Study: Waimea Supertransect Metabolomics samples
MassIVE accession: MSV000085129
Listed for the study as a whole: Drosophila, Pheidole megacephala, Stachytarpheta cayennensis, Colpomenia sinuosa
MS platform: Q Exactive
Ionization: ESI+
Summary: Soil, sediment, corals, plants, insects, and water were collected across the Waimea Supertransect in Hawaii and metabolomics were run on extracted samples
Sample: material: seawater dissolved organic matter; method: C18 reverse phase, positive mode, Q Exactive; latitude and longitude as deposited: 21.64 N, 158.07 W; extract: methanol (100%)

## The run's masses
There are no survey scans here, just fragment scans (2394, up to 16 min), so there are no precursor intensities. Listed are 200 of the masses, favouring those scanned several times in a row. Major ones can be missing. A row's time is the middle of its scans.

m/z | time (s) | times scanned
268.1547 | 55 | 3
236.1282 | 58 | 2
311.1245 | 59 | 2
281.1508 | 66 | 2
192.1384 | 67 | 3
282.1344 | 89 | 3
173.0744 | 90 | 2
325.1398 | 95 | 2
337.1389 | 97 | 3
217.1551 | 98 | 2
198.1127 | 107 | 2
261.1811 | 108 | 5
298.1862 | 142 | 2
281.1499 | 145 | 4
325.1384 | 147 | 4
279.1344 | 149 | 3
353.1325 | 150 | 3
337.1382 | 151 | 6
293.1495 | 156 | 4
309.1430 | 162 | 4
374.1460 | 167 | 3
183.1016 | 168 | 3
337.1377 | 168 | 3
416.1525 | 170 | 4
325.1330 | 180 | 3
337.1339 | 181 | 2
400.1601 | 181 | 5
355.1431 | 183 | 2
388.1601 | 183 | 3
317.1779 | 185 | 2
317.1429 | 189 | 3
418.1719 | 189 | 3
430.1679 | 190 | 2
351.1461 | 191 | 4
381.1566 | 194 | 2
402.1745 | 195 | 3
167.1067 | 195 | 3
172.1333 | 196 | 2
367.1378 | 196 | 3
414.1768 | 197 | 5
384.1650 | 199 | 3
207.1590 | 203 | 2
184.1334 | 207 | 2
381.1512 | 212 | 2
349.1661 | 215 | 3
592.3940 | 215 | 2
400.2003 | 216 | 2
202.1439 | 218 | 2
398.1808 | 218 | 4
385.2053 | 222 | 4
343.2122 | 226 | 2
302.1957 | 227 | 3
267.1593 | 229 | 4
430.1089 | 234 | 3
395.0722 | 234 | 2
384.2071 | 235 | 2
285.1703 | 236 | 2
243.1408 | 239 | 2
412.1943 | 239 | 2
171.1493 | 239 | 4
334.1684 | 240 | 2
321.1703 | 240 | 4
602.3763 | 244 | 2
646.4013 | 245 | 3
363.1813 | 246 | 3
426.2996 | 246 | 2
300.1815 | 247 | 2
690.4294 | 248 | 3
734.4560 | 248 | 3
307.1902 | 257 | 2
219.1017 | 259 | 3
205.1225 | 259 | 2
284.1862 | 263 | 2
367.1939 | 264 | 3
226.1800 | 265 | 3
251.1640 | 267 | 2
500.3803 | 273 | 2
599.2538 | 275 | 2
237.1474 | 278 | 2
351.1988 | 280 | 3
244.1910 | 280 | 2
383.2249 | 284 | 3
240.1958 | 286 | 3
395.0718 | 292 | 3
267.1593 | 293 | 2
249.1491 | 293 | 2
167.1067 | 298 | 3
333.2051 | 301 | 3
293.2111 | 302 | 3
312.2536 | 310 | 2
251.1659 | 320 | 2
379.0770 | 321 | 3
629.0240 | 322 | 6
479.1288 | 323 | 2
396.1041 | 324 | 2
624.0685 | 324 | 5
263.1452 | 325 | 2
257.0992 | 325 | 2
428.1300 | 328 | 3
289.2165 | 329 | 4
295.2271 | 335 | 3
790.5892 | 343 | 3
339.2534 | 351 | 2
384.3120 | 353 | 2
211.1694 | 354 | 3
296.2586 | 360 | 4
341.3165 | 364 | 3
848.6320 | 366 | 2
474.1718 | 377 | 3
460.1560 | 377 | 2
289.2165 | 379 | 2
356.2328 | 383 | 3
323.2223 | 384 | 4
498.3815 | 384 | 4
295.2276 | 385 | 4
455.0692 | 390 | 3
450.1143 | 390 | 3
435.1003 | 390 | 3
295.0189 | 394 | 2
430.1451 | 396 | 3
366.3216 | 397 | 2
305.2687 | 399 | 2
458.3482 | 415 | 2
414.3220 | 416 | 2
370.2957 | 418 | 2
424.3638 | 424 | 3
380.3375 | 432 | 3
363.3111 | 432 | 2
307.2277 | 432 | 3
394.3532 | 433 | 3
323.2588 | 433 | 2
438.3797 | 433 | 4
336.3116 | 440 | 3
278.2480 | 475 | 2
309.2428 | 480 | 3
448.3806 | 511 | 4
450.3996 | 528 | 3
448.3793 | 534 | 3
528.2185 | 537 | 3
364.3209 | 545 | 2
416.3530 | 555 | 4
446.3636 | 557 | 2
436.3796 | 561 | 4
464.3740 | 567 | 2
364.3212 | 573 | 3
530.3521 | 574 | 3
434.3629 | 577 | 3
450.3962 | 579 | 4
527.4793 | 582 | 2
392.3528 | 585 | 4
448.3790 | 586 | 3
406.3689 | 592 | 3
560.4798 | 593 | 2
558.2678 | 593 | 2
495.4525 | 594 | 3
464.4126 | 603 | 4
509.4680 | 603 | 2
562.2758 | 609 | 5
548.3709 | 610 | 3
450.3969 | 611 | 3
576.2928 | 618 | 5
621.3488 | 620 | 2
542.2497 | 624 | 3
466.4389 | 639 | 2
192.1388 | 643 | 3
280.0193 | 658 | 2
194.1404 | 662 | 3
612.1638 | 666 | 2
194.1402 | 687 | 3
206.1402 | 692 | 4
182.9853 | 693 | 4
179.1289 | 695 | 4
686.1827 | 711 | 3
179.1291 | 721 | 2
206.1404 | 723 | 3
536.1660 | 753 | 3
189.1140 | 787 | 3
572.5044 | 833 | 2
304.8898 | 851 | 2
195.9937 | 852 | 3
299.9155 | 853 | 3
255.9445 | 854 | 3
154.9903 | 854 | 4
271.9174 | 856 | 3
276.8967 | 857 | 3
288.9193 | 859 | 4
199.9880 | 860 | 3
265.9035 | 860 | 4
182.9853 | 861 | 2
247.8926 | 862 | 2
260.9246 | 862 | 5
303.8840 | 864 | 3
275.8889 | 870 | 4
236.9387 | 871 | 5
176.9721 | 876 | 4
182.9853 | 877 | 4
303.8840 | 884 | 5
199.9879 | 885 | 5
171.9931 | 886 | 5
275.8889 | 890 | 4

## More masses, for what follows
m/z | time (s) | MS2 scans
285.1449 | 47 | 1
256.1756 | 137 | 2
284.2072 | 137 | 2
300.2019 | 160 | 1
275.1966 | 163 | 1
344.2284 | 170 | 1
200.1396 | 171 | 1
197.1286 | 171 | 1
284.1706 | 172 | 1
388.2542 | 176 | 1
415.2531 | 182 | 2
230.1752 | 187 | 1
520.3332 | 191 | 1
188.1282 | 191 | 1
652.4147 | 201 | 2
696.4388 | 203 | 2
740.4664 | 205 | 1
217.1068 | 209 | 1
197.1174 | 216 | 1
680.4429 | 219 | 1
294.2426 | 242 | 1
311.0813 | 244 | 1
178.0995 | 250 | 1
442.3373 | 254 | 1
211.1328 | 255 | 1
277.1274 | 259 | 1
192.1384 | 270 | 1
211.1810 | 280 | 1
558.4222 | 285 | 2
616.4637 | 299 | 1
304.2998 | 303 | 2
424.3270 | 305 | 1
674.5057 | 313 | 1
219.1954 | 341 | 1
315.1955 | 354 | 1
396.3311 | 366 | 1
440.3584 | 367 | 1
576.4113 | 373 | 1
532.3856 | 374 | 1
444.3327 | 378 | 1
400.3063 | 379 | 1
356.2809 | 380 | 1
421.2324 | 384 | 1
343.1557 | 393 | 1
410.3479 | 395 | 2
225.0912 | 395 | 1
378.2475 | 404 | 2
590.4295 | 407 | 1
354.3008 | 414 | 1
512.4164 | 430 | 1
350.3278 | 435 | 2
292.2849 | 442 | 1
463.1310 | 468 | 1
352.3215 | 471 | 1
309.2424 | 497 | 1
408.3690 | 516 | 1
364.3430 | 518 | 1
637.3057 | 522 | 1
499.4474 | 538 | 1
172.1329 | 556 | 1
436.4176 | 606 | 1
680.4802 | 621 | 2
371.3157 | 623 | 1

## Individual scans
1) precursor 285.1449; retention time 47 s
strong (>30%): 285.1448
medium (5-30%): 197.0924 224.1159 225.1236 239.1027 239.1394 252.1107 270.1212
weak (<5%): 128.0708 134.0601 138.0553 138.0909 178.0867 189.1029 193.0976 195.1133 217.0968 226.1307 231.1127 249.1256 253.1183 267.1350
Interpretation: Likely Palythene, CC=CNC1=C(OC)C(=NCC(=O)O)CC(O)(CO)C1 (C13H20N2O5, [M+H]+).
Peak formulas, by exact mass: 285.1448 C13H21N2O5+ precursor; 270.1212 C12H18N2O5+•; 267.1350 C13H19N2O4+; 253.1183 C12H17N2O4+; 252.1107 C12H16N2O4+•; 239.1394 C12H19N2O3+; 239.1027 C11H15N2O4+; 225.1236 C11H17N2O3+ (*N=C1CC(O)(CO)CC(NC=CC)=C1OC); 224.1159 C11H16N2O3+•; 197.0924 C9H13N2O3+; 195.1133 C10H15N2O2+; 193.0976 C10H13N2O2+; 189.1029 C11H13N2O+; 178.0867 C10H12NO2+; 138.0553 C7H8NO2+; 134.0601 C8H8NO+
Chance of each structure for C13H20N2O5 [M+H]+: Palythene, CC=CNC1=C(OC)C(=NCC(=O)O)CC(O)(CO)C1 (0.76); none of these (0.24)

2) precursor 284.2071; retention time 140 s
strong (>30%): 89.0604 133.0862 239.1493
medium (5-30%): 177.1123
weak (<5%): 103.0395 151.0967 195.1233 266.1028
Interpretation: Tentatively 3,6,9,12,15-Pentaoxaheptadecan-1-ol, CCOCCOCCOCCOCCOCCO (C12H26O6, [M+NH4]+). Class: Organooxygen compounds.
Peak formulas, by exact mass: 239.1493 C10H23O6+; 151.0967 C6H15O4+; 133.0862 C6H13O3+; 89.0604 C4H9O2+
Chance of each structure for C12H26O6 [M+NH4]+: 3,6,9,12,15-Pentaoxaheptadecan-1-ol, CCOCCOCCOCCOCCOCCO (0.55); none of these (0.45)

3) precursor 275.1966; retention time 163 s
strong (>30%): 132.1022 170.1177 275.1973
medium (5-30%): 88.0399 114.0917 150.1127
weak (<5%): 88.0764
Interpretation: Tentatively 2-[bis(2-hydroxyethyl)amino]ethyl N-cyclohexylcarbamate, O=C(NC1CCCCC1)OCCN(CCO)CCO (C13H26N2O4, [M+H]+).
Peak formulas, by exact mass: 275.1973 C13H27N2O4+ precursor; 170.1177 C9H16NO2+; 150.1127 C6H16NO3+; 132.1022 C6H14NO2+; 114.0917 C6H12NO+; 88.0764 C4H10NO+; 88.0399 C3H6NO2+
Chance of each structure for C13H26N2O4 [M+H]+: 2-[bis(2-hydroxyethyl)amino]ethyl N-cyclohexylcarbamate, O=C(NC1CCCCC1)OCCN(CCO)CCO (0.68); none of these (0.32)

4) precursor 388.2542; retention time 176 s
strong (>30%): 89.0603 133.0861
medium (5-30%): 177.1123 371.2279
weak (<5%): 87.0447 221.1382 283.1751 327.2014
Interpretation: Octaethylene glycol, OCCOCCOCCOCCOCCOCCOCCOCCO; C16H34O9, [M+NH4]+. No standard was run. Class: Organooxygen compounds.
Peak formulas, by exact mass: 371.2279 C16H35O9+; 177.1123 C8H17O4+ (*CCOCCOCCOCCO); 133.0861 C6H13O3+ (*CCOCCOCCO); 89.0603 C4H9O2+ (*CCOCCO); 87.0447 C4H7O2+
Chance of each structure for C16H34O9 [M+NH4]+: Octaethylene glycol, OCCOCCOCCOCCOCCOCCOCCOCCO (0.91); none of these (0.09)

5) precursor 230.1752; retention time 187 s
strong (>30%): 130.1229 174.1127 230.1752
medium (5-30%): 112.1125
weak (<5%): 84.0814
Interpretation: Likely Icaridin, CCC(C)OC(=O)N1CCCCC1CCO (C12H23NO3, [M+H]+). Class: Piperidines.
Peak formulas, by exact mass: 230.1752 C12H24NO3+ precursor; 174.1127 C8H16NO3+ (*OC(=O)N1CCCCC1CCO); 130.1229 C7H16NO+ (*N1CCCCC1CCO); 112.1125 C7H14N+
Chance of each structure for C12H23NO3 [M+H]+: Icaridin, CCC(C)OC(=O)N1CCCCC1CCO (0.81); none of these (0.19)

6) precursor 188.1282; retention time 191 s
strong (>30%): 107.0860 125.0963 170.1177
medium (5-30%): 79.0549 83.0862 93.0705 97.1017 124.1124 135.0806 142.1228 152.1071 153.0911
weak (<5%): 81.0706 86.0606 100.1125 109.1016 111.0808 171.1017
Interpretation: Tentatively 9-amino-9-oxononanoic acid, NC(=O)CCCCCCCC(=O)O (C9H17NO3, [M+H]+).
Peak formulas, by exact mass: 171.1017 C9H15O3+; 170.1177 C9H16NO2+; 153.0911 C9H13O2+; 152.1071 C9H14NO+; 142.1228 C8H16NO+; 135.0806 C9H11O+; 125.0963 C8H13O+; 124.1124 C8H14N+; 107.0860 C8H11+; 97.1017 C7H13+; 93.0705 C7H9+; 83.0862 C6H11+; 79.0549 C6H7+
Chance of each structure for C9H17NO3 [M+H]+: 9-amino-9-oxononanoic acid, NC(=O)CCCCCCCC(=O)O (0.53); 8-amino-7-oxononanoic acid, CC(N)C(=O)CCCCCC(=O)O (0.07); 8-amino-2-methyl-8-oxooctanoic acid, CC(CCCCCC(N)=O)C(=O)O (0.05); none of these (0.35)

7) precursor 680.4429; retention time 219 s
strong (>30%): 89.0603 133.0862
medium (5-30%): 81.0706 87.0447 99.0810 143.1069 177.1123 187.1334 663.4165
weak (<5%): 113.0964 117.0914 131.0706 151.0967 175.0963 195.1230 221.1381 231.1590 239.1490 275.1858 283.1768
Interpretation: Tentatively OCCOCCOCCOCCOCCOCCOCCCCOCCOCCOCCOCCOCCOCCOCCO or a related isomer (C30H62O15, [M+NH4]+). Class: Organooxygen compounds.
Peak formulas, by exact mass: 663.4165 C30H63O15+; 187.1334 C10H19O3+; 177.1123 C8H17O4+; 143.1069 C8H15O2+; 133.0862 C6H13O3+; 131.0706 C6H11O3+; 113.0964 C7H13O+; 99.0810 C6H11O+; 89.0603 C4H9O2+; 87.0447 C4H7O2+; 81.0706 C6H9+

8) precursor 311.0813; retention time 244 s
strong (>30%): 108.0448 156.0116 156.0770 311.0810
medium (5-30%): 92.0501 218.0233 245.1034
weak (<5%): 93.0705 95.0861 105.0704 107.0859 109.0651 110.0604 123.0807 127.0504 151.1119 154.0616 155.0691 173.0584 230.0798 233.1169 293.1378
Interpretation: Neutral formula C12H14N4O4S ([M+H]+); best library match Sulfadimethoxine, SMILES COc1cc(NS(=O)(=O)c2ccc(N)cc2)nc(OC)n1.
Peak formulas, by exact mass: 311.0810 C12H15N4O4S+ precursor; 245.1034 C12H13N4O2+; 218.0233 C6H8N3O4S+ (*S(=O)(=O)Nc1cc(OC)nc(OC)n1); 156.0770 C6H10N3O2+ (*Nc1cc(OC)nc(OC)n1); 156.0116 C6H6NO2S+ (*S(=O)(=O)c1ccc(N)cc1); 154.0616 C6H8N3O2+ (*Nc1cc(OC)nc(OC)n1); 127.0504 C5H7N2O2+; 110.0604 C6H8NO+; 108.0448 C6H6NO+; 92.0501 C6H6N+ (*c1ccc(N)cc1)

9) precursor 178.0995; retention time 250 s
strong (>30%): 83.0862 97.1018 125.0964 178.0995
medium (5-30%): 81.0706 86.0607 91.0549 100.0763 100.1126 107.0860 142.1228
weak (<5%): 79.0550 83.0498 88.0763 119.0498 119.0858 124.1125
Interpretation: Tentatively 8-chlorooctanamide, NC(=O)CCCCCCCCl (C8H16ClNO, [M+H]+). Class: Fatty Acyls.
Peak formulas, by exact mass: 178.0995 C8H17ClNO+ precursor; 142.1228 C8H16NO+; 100.1126 C6H14N+; 100.0763 C5H10NO+; 97.1018 C7H13+; 86.0607 C4H8NO+; 83.0862 C6H11+; 81.0706 C6H9+; 79.0550 C6H7+
Chance of each structure for C8H16ClNO [M+H]+: 8-chlorooctanamide, NC(=O)CCCCCCCCl (0.64); none of these (0.36)

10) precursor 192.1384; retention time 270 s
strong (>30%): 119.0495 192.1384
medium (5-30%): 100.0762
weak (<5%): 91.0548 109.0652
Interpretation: DEET, CCN(CC)C(=O)c1cccc(C)c1; C12H17NO, [M+H]+. No standard was run. Class: Benzene and substituted derivatives.
Peak formulas, by exact mass: 192.1384 C12H18NO+ precursor; 119.0495 C8H7O+ (*C(=O)c1cccc(C)c1); 100.0762 C5H10NO+ (*C(=O)N(CC)CC); 91.0548 C7H7+ (*c1cccc(C)c1)
Chance of each structure for C12H17NO [M+H]+: DEET, CCN(CC)C(=O)c1cccc(C)c1 (0.94); none of these (0.06)

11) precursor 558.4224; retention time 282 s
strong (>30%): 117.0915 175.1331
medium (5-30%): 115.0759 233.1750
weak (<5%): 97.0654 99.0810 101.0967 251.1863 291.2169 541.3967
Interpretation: Tentatively PPG (9), CC(O)COC(C)COC(C)COC(C)COC(C)COC(C)COC(C)COC(C)COC(C)CO (C27H56O10, [M+NH4]+).
Peak formulas, by exact mass: 233.1750 C12H25O4+; 175.1331 C9H19O3+; 117.0915 C6H13O2+; 115.0759 C6H11O2+; 101.0967 C6H13O+; 99.0810 C6H11O+
Chance of each structure for C27H56O10 [M+NH4]+: PPG (9), CC(O)COC(C)COC(C)COC(C)COC(C)COC(C)COC(C)COC(C)COC(C)CO (0.56); none of these (0.44)

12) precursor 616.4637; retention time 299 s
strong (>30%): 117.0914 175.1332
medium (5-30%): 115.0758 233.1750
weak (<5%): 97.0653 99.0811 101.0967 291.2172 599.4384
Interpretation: [M+NH4]+ of C30H62O11: PPG (10), CC(O)COC(C)COC(C)COC(C)COC(C)COC(C)COC(C)COC(C)COC(C)COC(C)CO, or an isomer much like it.
Peak formulas, by exact mass: 233.1750 C12H25O4+; 175.1332 C9H19O3+; 117.0914 C6H13O2+; 115.0758 C6H11O2+; 101.0967 C6H13O+; 99.0811 C6H11O+
Chance of each structure for C30H62O11 [M+NH4]+: PPG (10), CC(O)COC(C)COC(C)COC(C)COC(C)COC(C)COC(C)COC(C)COC(C)COC(C)CO (0.42); CC(O)COC(C)COC(C)COC(C)COC(C)COCC(C)OCC(C)OCC(C)OCC(C)OCC(C)O (0.10); none of these (0.48)

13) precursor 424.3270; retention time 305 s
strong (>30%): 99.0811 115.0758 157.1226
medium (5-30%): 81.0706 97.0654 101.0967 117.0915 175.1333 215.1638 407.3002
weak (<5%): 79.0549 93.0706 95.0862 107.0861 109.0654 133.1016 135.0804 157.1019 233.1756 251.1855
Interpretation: Tentatively C=CCOCC(C)OCC(C)OCC(C)OCC(C)OCC(C)OCC(C)O (C21H42O7, [M+NH4]+).
Peak formulas, by exact mass: 175.1333 C9H19O3+; 157.1226 C9H17O2+; 117.0915 C6H13O2+; 115.0758 C6H11O2+; 101.0967 C6H13O+; 99.0811 C6H11O+; 97.0654 C6H9O+; 81.0706 C6H9+
Chance of each structure for C21H42O7 [M+NH4]+: C=CCOCC(C)OCC(C)OCC(C)OCC(C)OCC(C)OCC(C)O (0.61); none of these (0.39)

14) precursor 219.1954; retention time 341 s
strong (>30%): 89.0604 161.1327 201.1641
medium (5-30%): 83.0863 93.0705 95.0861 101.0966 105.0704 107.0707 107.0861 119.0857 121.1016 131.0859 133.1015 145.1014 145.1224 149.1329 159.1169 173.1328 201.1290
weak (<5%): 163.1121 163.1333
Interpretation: Tentatively 1-[2-(2-butoxyethoxy)ethoxy]butane, CCCCOCCOCCOCCCC or a related isomer (C12H26O3, [M+H]+). Class: Organooxygen compounds.
Peak formulas, by exact mass: 163.1333 C8H19O3+; 149.1329 C11H17+; 145.1224 C8H17O2+; 121.1016 C9H13+; 107.0861 C8H11+; 107.0707 C4H11O3+; 101.0966 C6H13O+; 95.0861 C7H11+; 93.0705 C7H9+; 83.0863 C6H11+

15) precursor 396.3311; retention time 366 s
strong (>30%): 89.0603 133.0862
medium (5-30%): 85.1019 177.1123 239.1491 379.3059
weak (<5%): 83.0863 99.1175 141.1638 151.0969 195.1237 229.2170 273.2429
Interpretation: Tentatively 2-[2-[2-[2-(2-decoxyethoxy)ethoxy]ethoxy]ethoxy]ethanol, CCCCCCCCCCOCCOCCOCCOCCOCCO or a related isomer (C20H42O6, [M+NH4]+).
Peak formulas, by exact mass: 379.3059 C20H43O6+; 239.1491 C10H23O6+; 177.1123 C8H17O4+; 151.0969 C6H15O4+; 133.0862 C6H13O3+; 89.0603 C4H9O2+; 85.1019 C6H13+

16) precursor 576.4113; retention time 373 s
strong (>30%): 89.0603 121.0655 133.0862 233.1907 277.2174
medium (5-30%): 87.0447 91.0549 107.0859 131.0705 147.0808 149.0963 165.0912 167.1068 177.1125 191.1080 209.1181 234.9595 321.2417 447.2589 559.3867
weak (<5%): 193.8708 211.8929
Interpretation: Tentatively Anapoe-X-114, CC(C)(C)CC(C)(C)c1ccc(OCCOCCOCCOCCOCCOCCOCCOCCO)cc1 (C30H54O9, [M+NH4]+).
Peak formulas, by exact mass: 559.3867 C30H55O9+; 447.2589 C22H39O9+; 277.2174 C18H29O2+; 233.1907 C16H25O+; 209.1181 C12H17O3+; 191.1080 C12H15O2+; 177.1125 C8H17O4+; 167.1068 C10H15O2+; 165.0912 C10H13O2+; 149.0963 C10H13O+; 147.0808 C10H11O+; 133.0862 C6H13O3+; 131.0705 C6H11O3+; 121.0655 C8H9O+; 107.0859 C8H11+; 91.0549 C7H7+; 89.0603 C4H9O2+; 87.0447 C4H7O2+
Chance of each structure for C30H54O9 [M+NH4]+: Anapoe-X-114, CC(C)(C)CC(C)(C)c1ccc(OCCOCCOCCOCCOCCOCCOCCOCCO)cc1 (0.52); CCCCCCCCc1ccc(OCCOCCOCCOCCOCCOCCOCCOCCO)cc1 (0.11); none of these (0.37)

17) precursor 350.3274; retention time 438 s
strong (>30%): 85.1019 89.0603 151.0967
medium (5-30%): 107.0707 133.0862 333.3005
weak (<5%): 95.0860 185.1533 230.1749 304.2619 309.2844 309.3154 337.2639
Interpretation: Tentatively 2-[2-(2-tridecoxyethoxy)ethoxy]ethanol, CCCCCCCCCCCCCOCCOCCOCCO or a related isomer (C19H40O4, [M+NH4]+). Class: Organooxygen compounds.
Peak formulas, by exact mass: 333.3005 C19H41O4+; 151.0967 C6H15O4+; 107.0707 C4H11O3+; 85.1019 C6H13+

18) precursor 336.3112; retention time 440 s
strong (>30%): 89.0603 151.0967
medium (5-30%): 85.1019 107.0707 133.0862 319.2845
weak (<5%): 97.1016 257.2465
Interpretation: Likely Triethylene Glycol Monododecyl Ether, CCCCCCCCCCCCOCCOCCOCCO or a close isomer (C18H38O4, [M+NH4]+). Class: Organooxygen compounds.
Peak formulas, by exact mass: 319.2845 C18H39O4+; 151.0967 C6H15O4+; 107.0707 C4H11O3+; 85.1019 C6H13+

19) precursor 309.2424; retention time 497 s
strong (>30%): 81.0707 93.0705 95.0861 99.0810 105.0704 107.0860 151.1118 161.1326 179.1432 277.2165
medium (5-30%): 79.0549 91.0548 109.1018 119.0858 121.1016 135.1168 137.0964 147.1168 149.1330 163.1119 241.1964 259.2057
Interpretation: Likely the lipid FA 18:3;O methyl ester (C19H32O3, [M+H]+).
Peak formulas, by exact mass: 277.2165 C18H29O2+; 259.2057 C18H27O+; 241.1964 C18H25+; 179.1432 C12H19O+; 163.1119 C11H15O+; 161.1326 C12H17+; 151.1118 C10H15O+; 149.1330 C11H17+; 147.1168 C11H15+; 137.0964 C9H13O+; 135.1168 C10H15+; 121.1016 C9H13+; 119.0858 C9H11+; 109.1018 C8H13+; 107.0860 C8H11+; 105.0704 C8H9+; 99.0810 C6H11O+; 95.0861 C7H11+; 93.0705 C7H9+; 91.0548 C7H7+; 81.0707 C6H9+; 79.0549 C6H7+

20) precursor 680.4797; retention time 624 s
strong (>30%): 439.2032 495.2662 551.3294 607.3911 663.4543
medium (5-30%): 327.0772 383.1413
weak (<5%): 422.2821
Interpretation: Likely Tris(2,4-di-tert-butylphenyl)phosphate, CC(C)(C)c1ccc(OP(=O)(Oc2ccc(C(C)(C)C)cc2C(C)(C)C)Oc2ccc(C(C)(C)C)cc2C(C)(C)C)c(C(C)(C)C)c1 (C42H63O4P, [M+NH4]+). Class: Organic phosphoric acids and derivatives.
Peak formulas, by exact mass: 663.4543 C42H64O4P+; 607.3911 C38H56O4P+; 551.3294 C34H48O4P+; 495.2662 C30H40O4P+; 383.1413 C22H24O4P+
Chance of each structure for C42H63O4P [M+NH4]+: Tris(2,4-di-tert-butylphenyl)phosphate, CC(C)(C)c1ccc(OP(=O)(Oc2ccc(C(C)(C)C)cc2C(C)(C)C)Oc2ccc(C(C)(C)C)cc2C(C)(C)C)c(C(C)(C)C)c1 (0.84); none of these (0.16)

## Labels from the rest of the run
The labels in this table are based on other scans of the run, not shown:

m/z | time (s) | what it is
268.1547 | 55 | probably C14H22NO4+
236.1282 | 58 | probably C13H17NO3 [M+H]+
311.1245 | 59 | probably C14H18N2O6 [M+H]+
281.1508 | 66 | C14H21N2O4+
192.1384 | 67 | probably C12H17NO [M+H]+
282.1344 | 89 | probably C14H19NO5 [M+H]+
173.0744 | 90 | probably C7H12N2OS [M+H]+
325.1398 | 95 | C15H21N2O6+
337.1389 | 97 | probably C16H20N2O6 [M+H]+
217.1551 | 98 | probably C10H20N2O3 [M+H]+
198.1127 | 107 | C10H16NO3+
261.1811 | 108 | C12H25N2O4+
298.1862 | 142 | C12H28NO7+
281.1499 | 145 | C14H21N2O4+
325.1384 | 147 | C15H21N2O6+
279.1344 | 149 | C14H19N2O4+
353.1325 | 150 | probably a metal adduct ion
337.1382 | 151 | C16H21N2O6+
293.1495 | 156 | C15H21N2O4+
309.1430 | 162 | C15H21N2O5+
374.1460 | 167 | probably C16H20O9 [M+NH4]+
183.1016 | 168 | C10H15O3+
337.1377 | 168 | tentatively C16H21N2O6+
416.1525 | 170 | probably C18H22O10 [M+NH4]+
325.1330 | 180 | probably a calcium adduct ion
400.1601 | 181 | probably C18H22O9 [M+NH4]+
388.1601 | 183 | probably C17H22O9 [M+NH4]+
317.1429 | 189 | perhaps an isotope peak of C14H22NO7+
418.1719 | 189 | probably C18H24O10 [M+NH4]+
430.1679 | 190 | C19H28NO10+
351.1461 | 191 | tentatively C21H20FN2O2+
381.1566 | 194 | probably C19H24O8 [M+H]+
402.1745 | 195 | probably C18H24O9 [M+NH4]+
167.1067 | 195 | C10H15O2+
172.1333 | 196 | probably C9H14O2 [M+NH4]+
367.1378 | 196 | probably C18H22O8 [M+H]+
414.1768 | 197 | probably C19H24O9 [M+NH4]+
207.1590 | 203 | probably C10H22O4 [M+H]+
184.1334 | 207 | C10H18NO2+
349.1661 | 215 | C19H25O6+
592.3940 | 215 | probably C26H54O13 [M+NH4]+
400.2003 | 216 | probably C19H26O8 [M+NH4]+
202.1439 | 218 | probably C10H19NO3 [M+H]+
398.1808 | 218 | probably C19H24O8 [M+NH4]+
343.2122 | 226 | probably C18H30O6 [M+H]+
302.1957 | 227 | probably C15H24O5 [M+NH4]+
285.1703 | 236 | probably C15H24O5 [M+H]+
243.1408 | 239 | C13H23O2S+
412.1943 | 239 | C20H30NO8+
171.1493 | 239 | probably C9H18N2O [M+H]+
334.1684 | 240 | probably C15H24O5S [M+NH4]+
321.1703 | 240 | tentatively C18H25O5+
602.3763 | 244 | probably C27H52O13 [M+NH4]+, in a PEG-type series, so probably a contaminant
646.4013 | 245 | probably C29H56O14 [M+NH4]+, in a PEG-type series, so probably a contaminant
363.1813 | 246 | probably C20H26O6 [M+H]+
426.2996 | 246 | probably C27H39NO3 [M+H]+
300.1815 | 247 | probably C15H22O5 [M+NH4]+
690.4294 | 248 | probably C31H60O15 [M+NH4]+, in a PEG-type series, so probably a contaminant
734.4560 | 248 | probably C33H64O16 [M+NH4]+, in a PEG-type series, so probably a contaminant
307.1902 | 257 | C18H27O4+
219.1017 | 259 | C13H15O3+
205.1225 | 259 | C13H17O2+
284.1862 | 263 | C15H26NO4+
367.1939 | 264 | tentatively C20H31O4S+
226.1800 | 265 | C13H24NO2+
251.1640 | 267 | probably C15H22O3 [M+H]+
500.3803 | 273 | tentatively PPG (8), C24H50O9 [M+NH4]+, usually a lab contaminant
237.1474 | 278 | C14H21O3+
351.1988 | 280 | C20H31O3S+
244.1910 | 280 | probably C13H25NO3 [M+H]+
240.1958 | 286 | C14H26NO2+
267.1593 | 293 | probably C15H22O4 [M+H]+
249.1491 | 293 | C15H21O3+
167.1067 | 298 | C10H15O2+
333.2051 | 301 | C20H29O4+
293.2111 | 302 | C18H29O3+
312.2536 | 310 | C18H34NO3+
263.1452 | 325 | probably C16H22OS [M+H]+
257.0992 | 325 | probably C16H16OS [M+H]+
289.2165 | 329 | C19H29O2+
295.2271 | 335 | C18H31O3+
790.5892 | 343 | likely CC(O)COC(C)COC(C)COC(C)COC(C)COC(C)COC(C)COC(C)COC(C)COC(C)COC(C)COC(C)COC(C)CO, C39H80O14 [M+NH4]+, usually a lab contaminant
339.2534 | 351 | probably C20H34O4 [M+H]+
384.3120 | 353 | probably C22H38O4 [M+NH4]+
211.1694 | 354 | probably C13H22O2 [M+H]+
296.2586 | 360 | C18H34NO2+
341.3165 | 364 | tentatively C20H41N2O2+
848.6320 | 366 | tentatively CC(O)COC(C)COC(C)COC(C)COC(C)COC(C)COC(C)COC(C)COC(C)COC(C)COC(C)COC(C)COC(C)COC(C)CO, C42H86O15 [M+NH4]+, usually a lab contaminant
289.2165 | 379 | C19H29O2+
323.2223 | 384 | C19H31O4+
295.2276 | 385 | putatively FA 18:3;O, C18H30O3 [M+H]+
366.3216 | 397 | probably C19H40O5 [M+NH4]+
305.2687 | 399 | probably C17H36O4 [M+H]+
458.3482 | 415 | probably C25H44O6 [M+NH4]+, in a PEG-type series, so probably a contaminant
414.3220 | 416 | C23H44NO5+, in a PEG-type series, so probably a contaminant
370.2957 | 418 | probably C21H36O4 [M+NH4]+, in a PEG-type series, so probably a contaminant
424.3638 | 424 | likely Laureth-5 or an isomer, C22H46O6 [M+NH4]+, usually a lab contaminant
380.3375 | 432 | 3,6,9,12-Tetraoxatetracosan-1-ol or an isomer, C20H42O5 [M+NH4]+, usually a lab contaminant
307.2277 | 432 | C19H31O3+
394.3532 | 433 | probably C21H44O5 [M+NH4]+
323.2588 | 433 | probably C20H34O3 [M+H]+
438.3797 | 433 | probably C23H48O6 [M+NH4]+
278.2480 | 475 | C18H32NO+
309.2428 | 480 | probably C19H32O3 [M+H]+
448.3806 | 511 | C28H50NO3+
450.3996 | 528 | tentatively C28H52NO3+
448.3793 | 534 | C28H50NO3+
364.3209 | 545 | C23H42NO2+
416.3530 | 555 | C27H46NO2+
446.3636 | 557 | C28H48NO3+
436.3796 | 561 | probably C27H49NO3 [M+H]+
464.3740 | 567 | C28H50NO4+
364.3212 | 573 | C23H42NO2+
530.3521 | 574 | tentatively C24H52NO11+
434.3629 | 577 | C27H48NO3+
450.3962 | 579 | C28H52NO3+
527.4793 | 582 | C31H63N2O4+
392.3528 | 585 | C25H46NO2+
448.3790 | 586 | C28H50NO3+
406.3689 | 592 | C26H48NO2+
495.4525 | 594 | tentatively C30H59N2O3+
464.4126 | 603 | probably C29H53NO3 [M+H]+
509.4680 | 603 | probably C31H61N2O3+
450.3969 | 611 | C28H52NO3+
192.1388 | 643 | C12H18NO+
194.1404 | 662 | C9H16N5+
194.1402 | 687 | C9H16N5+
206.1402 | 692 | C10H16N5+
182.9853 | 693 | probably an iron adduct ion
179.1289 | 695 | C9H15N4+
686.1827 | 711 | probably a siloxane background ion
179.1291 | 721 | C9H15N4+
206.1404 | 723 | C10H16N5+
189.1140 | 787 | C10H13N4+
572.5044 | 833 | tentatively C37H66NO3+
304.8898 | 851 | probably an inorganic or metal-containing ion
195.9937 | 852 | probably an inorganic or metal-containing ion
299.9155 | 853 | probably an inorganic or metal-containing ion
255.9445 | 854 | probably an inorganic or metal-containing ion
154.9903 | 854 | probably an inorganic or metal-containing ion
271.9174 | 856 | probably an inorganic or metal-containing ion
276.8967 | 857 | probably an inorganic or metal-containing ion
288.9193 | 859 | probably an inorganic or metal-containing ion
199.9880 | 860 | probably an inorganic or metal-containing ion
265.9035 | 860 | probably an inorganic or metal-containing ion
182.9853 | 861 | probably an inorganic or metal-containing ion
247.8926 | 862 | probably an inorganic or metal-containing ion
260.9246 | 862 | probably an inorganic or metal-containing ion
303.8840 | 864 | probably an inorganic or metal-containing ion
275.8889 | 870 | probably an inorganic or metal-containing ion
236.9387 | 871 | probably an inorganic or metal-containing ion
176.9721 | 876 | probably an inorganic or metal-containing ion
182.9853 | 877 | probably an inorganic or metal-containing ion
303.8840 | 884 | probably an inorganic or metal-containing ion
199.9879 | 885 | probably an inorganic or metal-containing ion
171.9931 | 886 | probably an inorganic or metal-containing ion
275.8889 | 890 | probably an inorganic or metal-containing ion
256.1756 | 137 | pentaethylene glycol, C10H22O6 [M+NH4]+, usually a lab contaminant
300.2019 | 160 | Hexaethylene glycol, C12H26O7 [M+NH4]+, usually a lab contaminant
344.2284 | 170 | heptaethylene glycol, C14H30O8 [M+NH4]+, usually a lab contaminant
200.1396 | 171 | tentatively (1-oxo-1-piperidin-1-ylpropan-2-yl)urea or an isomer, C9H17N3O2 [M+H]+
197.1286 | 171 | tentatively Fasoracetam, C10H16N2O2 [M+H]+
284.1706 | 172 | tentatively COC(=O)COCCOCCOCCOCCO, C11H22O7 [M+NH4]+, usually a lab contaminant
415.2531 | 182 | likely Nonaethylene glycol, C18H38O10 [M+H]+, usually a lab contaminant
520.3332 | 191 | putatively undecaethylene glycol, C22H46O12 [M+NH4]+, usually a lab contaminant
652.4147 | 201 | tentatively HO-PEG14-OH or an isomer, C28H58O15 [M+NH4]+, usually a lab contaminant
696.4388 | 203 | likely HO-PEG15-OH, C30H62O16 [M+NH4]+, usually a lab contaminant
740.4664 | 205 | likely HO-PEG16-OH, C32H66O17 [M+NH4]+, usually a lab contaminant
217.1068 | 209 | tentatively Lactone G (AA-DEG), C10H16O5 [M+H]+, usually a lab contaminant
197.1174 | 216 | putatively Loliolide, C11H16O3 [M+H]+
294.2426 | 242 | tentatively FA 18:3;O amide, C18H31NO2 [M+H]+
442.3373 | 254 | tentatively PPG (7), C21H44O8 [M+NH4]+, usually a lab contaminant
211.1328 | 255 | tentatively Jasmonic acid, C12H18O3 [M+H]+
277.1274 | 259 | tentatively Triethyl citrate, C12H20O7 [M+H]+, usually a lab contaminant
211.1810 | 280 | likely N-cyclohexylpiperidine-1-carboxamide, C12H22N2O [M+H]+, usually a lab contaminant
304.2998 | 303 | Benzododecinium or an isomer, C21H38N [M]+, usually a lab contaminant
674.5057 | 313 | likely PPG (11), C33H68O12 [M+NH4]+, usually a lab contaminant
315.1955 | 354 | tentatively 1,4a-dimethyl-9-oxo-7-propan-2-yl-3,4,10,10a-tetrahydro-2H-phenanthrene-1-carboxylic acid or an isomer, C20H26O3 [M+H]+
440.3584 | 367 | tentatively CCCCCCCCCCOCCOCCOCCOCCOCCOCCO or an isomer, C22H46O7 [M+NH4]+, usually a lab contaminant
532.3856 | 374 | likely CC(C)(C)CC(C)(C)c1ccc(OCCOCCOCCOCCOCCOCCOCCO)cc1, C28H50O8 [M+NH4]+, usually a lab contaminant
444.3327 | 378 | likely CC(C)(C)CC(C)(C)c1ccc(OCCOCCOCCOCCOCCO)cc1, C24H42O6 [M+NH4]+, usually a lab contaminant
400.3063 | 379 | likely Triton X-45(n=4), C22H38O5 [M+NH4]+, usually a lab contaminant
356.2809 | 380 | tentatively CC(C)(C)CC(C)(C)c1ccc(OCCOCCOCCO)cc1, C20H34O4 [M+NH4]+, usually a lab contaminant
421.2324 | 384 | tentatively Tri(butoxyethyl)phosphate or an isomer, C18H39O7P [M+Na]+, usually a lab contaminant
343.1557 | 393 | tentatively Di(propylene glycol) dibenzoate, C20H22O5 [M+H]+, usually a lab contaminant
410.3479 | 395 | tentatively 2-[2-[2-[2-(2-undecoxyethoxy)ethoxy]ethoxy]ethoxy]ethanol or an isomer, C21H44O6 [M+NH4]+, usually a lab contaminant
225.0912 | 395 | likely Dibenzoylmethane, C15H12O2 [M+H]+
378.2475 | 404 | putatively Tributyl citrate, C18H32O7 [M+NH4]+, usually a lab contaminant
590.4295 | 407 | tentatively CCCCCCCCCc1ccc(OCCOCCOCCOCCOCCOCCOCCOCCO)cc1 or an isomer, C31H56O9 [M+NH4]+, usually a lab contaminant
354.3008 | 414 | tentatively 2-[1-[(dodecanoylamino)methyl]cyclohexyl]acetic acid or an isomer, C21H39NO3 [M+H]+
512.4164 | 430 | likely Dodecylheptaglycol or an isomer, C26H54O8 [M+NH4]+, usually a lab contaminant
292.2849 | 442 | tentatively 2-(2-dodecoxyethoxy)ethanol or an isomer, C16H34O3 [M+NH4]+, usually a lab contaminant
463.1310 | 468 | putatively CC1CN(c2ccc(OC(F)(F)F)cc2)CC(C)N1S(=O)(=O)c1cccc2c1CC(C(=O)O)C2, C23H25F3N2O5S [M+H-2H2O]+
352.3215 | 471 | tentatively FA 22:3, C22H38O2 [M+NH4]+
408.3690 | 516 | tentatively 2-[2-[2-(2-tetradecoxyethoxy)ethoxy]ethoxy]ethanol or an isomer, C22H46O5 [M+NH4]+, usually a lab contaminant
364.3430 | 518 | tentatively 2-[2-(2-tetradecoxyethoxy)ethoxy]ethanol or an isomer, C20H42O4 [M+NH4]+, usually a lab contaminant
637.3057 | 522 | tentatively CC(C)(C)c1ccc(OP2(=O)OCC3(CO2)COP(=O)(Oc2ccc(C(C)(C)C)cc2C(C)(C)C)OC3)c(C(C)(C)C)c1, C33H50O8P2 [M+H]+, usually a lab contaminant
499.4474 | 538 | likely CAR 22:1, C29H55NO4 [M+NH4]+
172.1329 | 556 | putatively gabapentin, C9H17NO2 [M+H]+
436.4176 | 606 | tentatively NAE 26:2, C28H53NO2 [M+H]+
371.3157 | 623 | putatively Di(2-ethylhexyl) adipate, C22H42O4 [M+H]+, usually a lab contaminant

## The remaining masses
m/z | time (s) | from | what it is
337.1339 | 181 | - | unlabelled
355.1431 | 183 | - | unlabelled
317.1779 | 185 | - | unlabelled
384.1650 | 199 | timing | probably [M+NH4]+ of the molecule that gives 367.1378 (C18H22O8)
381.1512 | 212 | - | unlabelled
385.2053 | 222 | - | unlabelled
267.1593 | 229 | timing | probably [M+H-H2O]+ of the molecule that gives 302.1957 (C15H24O5)
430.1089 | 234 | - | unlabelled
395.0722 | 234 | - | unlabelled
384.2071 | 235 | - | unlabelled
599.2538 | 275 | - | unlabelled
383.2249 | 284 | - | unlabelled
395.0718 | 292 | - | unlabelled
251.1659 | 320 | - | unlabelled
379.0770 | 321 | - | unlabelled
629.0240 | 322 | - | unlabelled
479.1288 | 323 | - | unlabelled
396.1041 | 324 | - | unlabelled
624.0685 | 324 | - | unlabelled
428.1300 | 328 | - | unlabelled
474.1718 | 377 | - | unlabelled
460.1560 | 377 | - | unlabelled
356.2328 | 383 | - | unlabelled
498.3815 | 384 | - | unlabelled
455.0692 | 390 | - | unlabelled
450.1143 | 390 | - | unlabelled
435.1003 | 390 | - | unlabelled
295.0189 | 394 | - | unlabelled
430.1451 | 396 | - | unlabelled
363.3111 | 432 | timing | probably [M+H]+ of the molecule that gives 380.3375 (3,6,9,12-Tetraoxatetracosan-1-ol or an isomer), usually a lab contaminant
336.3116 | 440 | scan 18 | likely Triethylene Glycol Monododecyl Ether or an isomer, C18H38O4 [M+NH4]+, usually a lab contaminant
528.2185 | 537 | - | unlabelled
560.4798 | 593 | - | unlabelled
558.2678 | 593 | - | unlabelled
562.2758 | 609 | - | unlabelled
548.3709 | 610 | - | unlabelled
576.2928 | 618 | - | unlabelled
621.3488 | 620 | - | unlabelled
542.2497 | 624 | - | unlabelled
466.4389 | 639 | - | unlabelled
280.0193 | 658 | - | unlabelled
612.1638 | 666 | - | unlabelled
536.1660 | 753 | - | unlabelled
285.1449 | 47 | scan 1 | likely Palythene, C13H20N2O5 [M+H]+
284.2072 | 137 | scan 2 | tentatively 3,6,9,12,15-Pentaoxaheptadecan-1-ol, C12H26O6 [M+NH4]+, usually a lab contaminant
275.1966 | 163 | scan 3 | tentatively 2-[bis(2-hydroxyethyl)amino]ethyl N-cyclohexylcarbamate, C13H26N2O4 [M+H]+, usually a lab contaminant
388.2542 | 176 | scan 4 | Octaethylene glycol, C16H34O9 [M+NH4]+, usually a lab contaminant
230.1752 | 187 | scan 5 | likely Icaridin, C12H23NO3 [M+H]+
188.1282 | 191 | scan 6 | tentatively 9-amino-9-oxononanoic acid, C9H17NO3 [M+H]+
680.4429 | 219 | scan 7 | tentatively OCCOCCOCCOCCOCCOCCOCCCCOCCOCCOCCOCCOCCOCCOCCO or an isomer, C30H62O15 [M+NH4]+, usually a lab contaminant
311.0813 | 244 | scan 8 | putatively Sulfadimethoxine, C12H14N4O4S [M+H]+, often an added standard
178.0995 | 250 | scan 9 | tentatively 8-chlorooctanamide, C8H16ClNO [M+H]+
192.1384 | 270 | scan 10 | DEET, C12H17NO [M+H]+
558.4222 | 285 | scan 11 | tentatively PPG (9), C27H56O10 [M+NH4]+, usually a lab contaminant
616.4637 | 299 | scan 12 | PPG (10) or an isomer, C30H62O11 [M+NH4]+, usually a lab contaminant
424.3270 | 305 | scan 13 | tentatively C=CCOCC(C)OCC(C)OCC(C)OCC(C)OCC(C)OCC(C)O, C21H42O7 [M+NH4]+, usually a lab contaminant
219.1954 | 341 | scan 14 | tentatively 1-[2-(2-butoxyethoxy)ethoxy]butane or an isomer, C12H26O3 [M+H]+, usually a lab contaminant
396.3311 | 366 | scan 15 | tentatively 2-[2-[2-[2-(2-decoxyethoxy)ethoxy]ethoxy]ethoxy]ethanol or an isomer, C20H42O6 [M+NH4]+, usually a lab contaminant
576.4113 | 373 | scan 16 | tentatively Anapoe-X-114, C30H54O9 [M+NH4]+, usually a lab contaminant
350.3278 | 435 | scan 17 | tentatively 2-[2-(2-tridecoxyethoxy)ethoxy]ethanol or an isomer, C19H40O4 [M+NH4]+, usually a lab contaminant
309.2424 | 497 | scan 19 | likely FA 18:3;O methyl ester, C19H32O3 [M+H]+
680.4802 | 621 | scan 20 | likely Tris(2,4-di-tert-butylphenyl)phosphate, C42H63O4P [M+NH4]+, usually a lab contaminant

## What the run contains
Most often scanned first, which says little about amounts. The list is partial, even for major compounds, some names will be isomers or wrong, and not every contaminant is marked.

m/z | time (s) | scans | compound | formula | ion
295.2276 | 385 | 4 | putatively FA 18:3;O | C18H30O3 | [M+H]+
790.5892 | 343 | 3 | likely CC(O)COC(C)COC(C)COC(C)COC(C)COC(C)COC(C)COC(C)COC(C)COC(C)COC(C)COC(C)COC(C)CO, usually a lab contaminant | C39H80O14 | [M+NH4]+
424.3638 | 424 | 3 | likely Laureth-5 or an isomer, usually a lab contaminant | C22H46O6 | [M+NH4]+
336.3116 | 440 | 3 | likely Triethylene Glycol Monododecyl Ether or an isomer, usually a lab contaminant | C18H38O4 | [M+NH4]+
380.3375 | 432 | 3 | 3,6,9,12-Tetraoxatetracosan-1-ol or an isomer, usually a lab contaminant | C20H42O5 | [M+NH4]+
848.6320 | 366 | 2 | tentatively CC(O)COC(C)COC(C)COC(C)COC(C)COC(C)COC(C)COC(C)COC(C)COC(C)COC(C)COC(C)COC(C)COC(C)CO, usually a lab contaminant | C42H86O15 | [M+NH4]+
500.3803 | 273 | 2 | tentatively PPG (8), usually a lab contaminant | C24H50O9 | [M+NH4]+
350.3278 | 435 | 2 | tentatively 2-[2-(2-tridecoxyethoxy)ethoxy]ethanol or an isomer, usually a lab contaminant | C19H40O4 | [M+NH4]+
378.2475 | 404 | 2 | putatively Tributyl citrate, usually a lab contaminant | C18H32O7 | [M+NH4]+
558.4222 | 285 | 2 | tentatively PPG (9), usually a lab contaminant | C27H56O10 | [M+NH4]+
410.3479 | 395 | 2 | tentatively 2-[2-[2-[2-(2-undecoxyethoxy)ethoxy]ethoxy]ethoxy]ethanol or an isomer, usually a lab contaminant | C21H44O6 | [M+NH4]+
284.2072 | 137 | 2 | tentatively 3,6,9,12,15-Pentaoxaheptadecan-1-ol, usually a lab contaminant | C12H26O6 | [M+NH4]+
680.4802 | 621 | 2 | likely Tris(2,4-di-tert-butylphenyl)phosphate, usually a lab contaminant | C42H63O4P | [M+NH4]+
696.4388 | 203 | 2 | likely HO-PEG15-OH, usually a lab contaminant | C30H62O16 | [M+NH4]+
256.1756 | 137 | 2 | pentaethylene glycol, usually a lab contaminant | C10H22O6 | [M+NH4]+
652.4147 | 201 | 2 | tentatively HO-PEG14-OH or an isomer, usually a lab contaminant | C28H58O15 | [M+NH4]+
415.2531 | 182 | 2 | likely Nonaethylene glycol, usually a lab contaminant | C18H38O10 | [M+H]+
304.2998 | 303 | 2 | Benzododecinium or an isomer, usually a lab contaminant | C21H38N | [M]+
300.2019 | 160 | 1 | Hexaethylene glycol, usually a lab contaminant | C12H26O7 | [M+NH4]+
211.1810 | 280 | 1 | likely N-cyclohexylpiperidine-1-carboxamide, usually a lab contaminant | C12H22N2O | [M+H]+
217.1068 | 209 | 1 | tentatively Lactone G (AA-DEG), usually a lab contaminant | C10H16O5 | [M+H]+
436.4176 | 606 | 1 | tentatively NAE 26:2 | C28H53NO2 | [M+H]+
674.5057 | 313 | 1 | likely PPG (11), usually a lab contaminant | C33H68O12 | [M+NH4]+
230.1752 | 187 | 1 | likely Icaridin | C12H23NO3 | [M+H]+
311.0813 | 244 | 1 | putatively Sulfadimethoxine, often an added standard | C12H14N4O4S | [M+H]+
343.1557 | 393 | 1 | tentatively Di(propylene glycol) dibenzoate, usually a lab contaminant | C20H22O5 | [M+H]+
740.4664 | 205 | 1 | likely HO-PEG16-OH, usually a lab contaminant | C32H66O17 | [M+NH4]+
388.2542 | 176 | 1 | Octaethylene glycol, usually a lab contaminant | C16H34O9 | [M+NH4]+
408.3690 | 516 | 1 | tentatively 2-[2-[2-(2-tetradecoxyethoxy)ethoxy]ethoxy]ethanol or an isomer, usually a lab contaminant | C22H46O5 | [M+NH4]+
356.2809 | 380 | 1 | tentatively CC(C)(C)CC(C)(C)c1ccc(OCCOCCOCCO)cc1, usually a lab contaminant | C20H34O4 | [M+NH4]+
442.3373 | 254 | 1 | tentatively PPG (7), usually a lab contaminant | C21H44O8 | [M+NH4]+
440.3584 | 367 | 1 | tentatively CCCCCCCCCCOCCOCCOCCOCCOCCOCCO or an isomer, usually a lab contaminant | C22H46O7 | [M+NH4]+
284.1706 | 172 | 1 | tentatively COC(=O)COCCOCCOCCOCCO, usually a lab contaminant | C11H22O7 | [M+NH4]+
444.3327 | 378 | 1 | likely CC(C)(C)CC(C)(C)c1ccc(OCCOCCOCCOCCOCCO)cc1, usually a lab contaminant | C24H42O6 | [M+NH4]+
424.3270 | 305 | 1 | tentatively C=CCOCC(C)OCC(C)OCC(C)OCC(C)OCC(C)OCC(C)O, usually a lab contaminant | C21H42O7 | [M+NH4]+
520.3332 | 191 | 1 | putatively undecaethylene glycol, usually a lab contaminant | C22H46O12 | [M+NH4]+
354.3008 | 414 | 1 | tentatively 2-[1-[(dodecanoylamino)methyl]cyclohexyl]acetic acid or an isomer | C21H39NO3 | [M+H]+
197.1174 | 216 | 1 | putatively Loliolide | C11H16O3 | [M+H]+
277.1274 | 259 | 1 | tentatively Triethyl citrate, usually a lab contaminant | C12H20O7 | [M+H]+
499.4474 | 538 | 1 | likely CAR 22:1 | C29H55NO4 | [M+NH4]+
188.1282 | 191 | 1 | tentatively 9-amino-9-oxononanoic acid | C9H17NO3 | [M+H]+
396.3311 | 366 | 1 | tentatively 2-[2-[2-[2-(2-decoxyethoxy)ethoxy]ethoxy]ethoxy]ethanol or an isomer, usually a lab contaminant | C20H42O6 | [M+NH4]+
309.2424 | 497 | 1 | likely FA 18:3;O methyl ester | C19H32O3 | [M+H]+
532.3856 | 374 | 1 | likely CC(C)(C)CC(C)(C)c1ccc(OCCOCCOCCOCCOCCOCCOCCO)cc1, usually a lab contaminant | C28H50O8 | [M+NH4]+
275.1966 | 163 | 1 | tentatively 2-[bis(2-hydroxyethyl)amino]ethyl N-cyclohexylcarbamate, usually a lab contaminant | C13H26N2O4 | [M+H]+
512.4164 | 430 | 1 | likely Dodecylheptaglycol or an isomer, usually a lab contaminant | C26H54O8 | [M+NH4]+
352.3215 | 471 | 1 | tentatively FA 22:3 | C22H38O2 | [M+NH4]+
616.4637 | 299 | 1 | PPG (10) or an isomer, usually a lab contaminant | C30H62O11 | [M+NH4]+
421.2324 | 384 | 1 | tentatively Tri(butoxyethyl)phosphate or an isomer, usually a lab contaminant | C18H39O7P | [M+Na]+
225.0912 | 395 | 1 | likely Dibenzoylmethane | C15H12O2 | [M+H]+
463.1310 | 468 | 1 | putatively CC1CN(c2ccc(OC(F)(F)F)cc2)CC(C)N1S(=O)(=O)c1cccc2c1CC(C(=O)O)C2 | C23H25F3N2O5S | [M+H-2H2O]+
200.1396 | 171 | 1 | tentatively (1-oxo-1-piperidin-1-ylpropan-2-yl)urea or an isomer | C9H17N3O2 | [M+H]+
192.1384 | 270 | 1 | DEET | C12H17NO | [M+H]+
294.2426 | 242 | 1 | tentatively FA 18:3;O amide | C18H31NO2 | [M+H]+
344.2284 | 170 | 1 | heptaethylene glycol, usually a lab contaminant | C14H30O8 | [M+NH4]+
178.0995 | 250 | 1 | tentatively 8-chlorooctanamide | C8H16ClNO | [M+H]+
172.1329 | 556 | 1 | putatively gabapentin | C9H17NO2 | [M+H]+
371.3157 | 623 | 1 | putatively Di(2-ethylhexyl) adipate, usually a lab contaminant | C22H42O4 | [M+H]+
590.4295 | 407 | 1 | tentatively CCCCCCCCCc1ccc(OCCOCCOCCOCCOCCOCCOCCOCCO)cc1 or an isomer, usually a lab contaminant | C31H56O9 | [M+NH4]+
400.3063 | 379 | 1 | likely Triton X-45(n=4), usually a lab contaminant | C22H38O5 | [M+NH4]+
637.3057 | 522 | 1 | tentatively CC(C)(C)c1ccc(OP2(=O)OCC3(CO2)COP(=O)(Oc2ccc(C(C)(C)C)cc2C(C)(C)C)OC3)c(C(C)(C)C)c1, usually a lab contaminant | C33H50O8P2 | [M+H]+
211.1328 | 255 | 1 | tentatively Jasmonic acid | C12H18O3 | [M+H]+
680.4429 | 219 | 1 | tentatively OCCOCCOCCOCCOCCOCCOCCCCOCCOCCOCCOCCOCCOCCOCCO or an isomer, usually a lab contaminant | C30H62O15 | [M+NH4]+
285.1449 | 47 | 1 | likely Palythene | C13H20N2O5 | [M+H]+
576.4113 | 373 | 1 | tentatively Anapoe-X-114, usually a lab contaminant | C30H54O9 | [M+NH4]+
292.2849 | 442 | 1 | tentatively 2-(2-dodecoxyethoxy)ethanol or an isomer, usually a lab contaminant | C16H34O3 | [M+NH4]+
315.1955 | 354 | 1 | tentatively 1,4a-dimethyl-9-oxo-7-propan-2-yl-3,4,10,10a-tetrahydro-2H-phenanthrene-1-carboxylic acid or an isomer | C20H26O3 | [M+H]+
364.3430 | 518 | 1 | tentatively 2-[2-(2-tetradecoxyethoxy)ethoxy]ethanol or an isomer, usually a lab contaminant | C20H42O4 | [M+NH4]+
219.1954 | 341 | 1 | tentatively 1-[2-(2-butoxyethoxy)ethoxy]butane or an isomer, usually a lab contaminant | C12H26O3 | [M+H]+
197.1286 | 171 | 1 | tentatively Fasoracetam | C10H16N2O2 | [M+H]+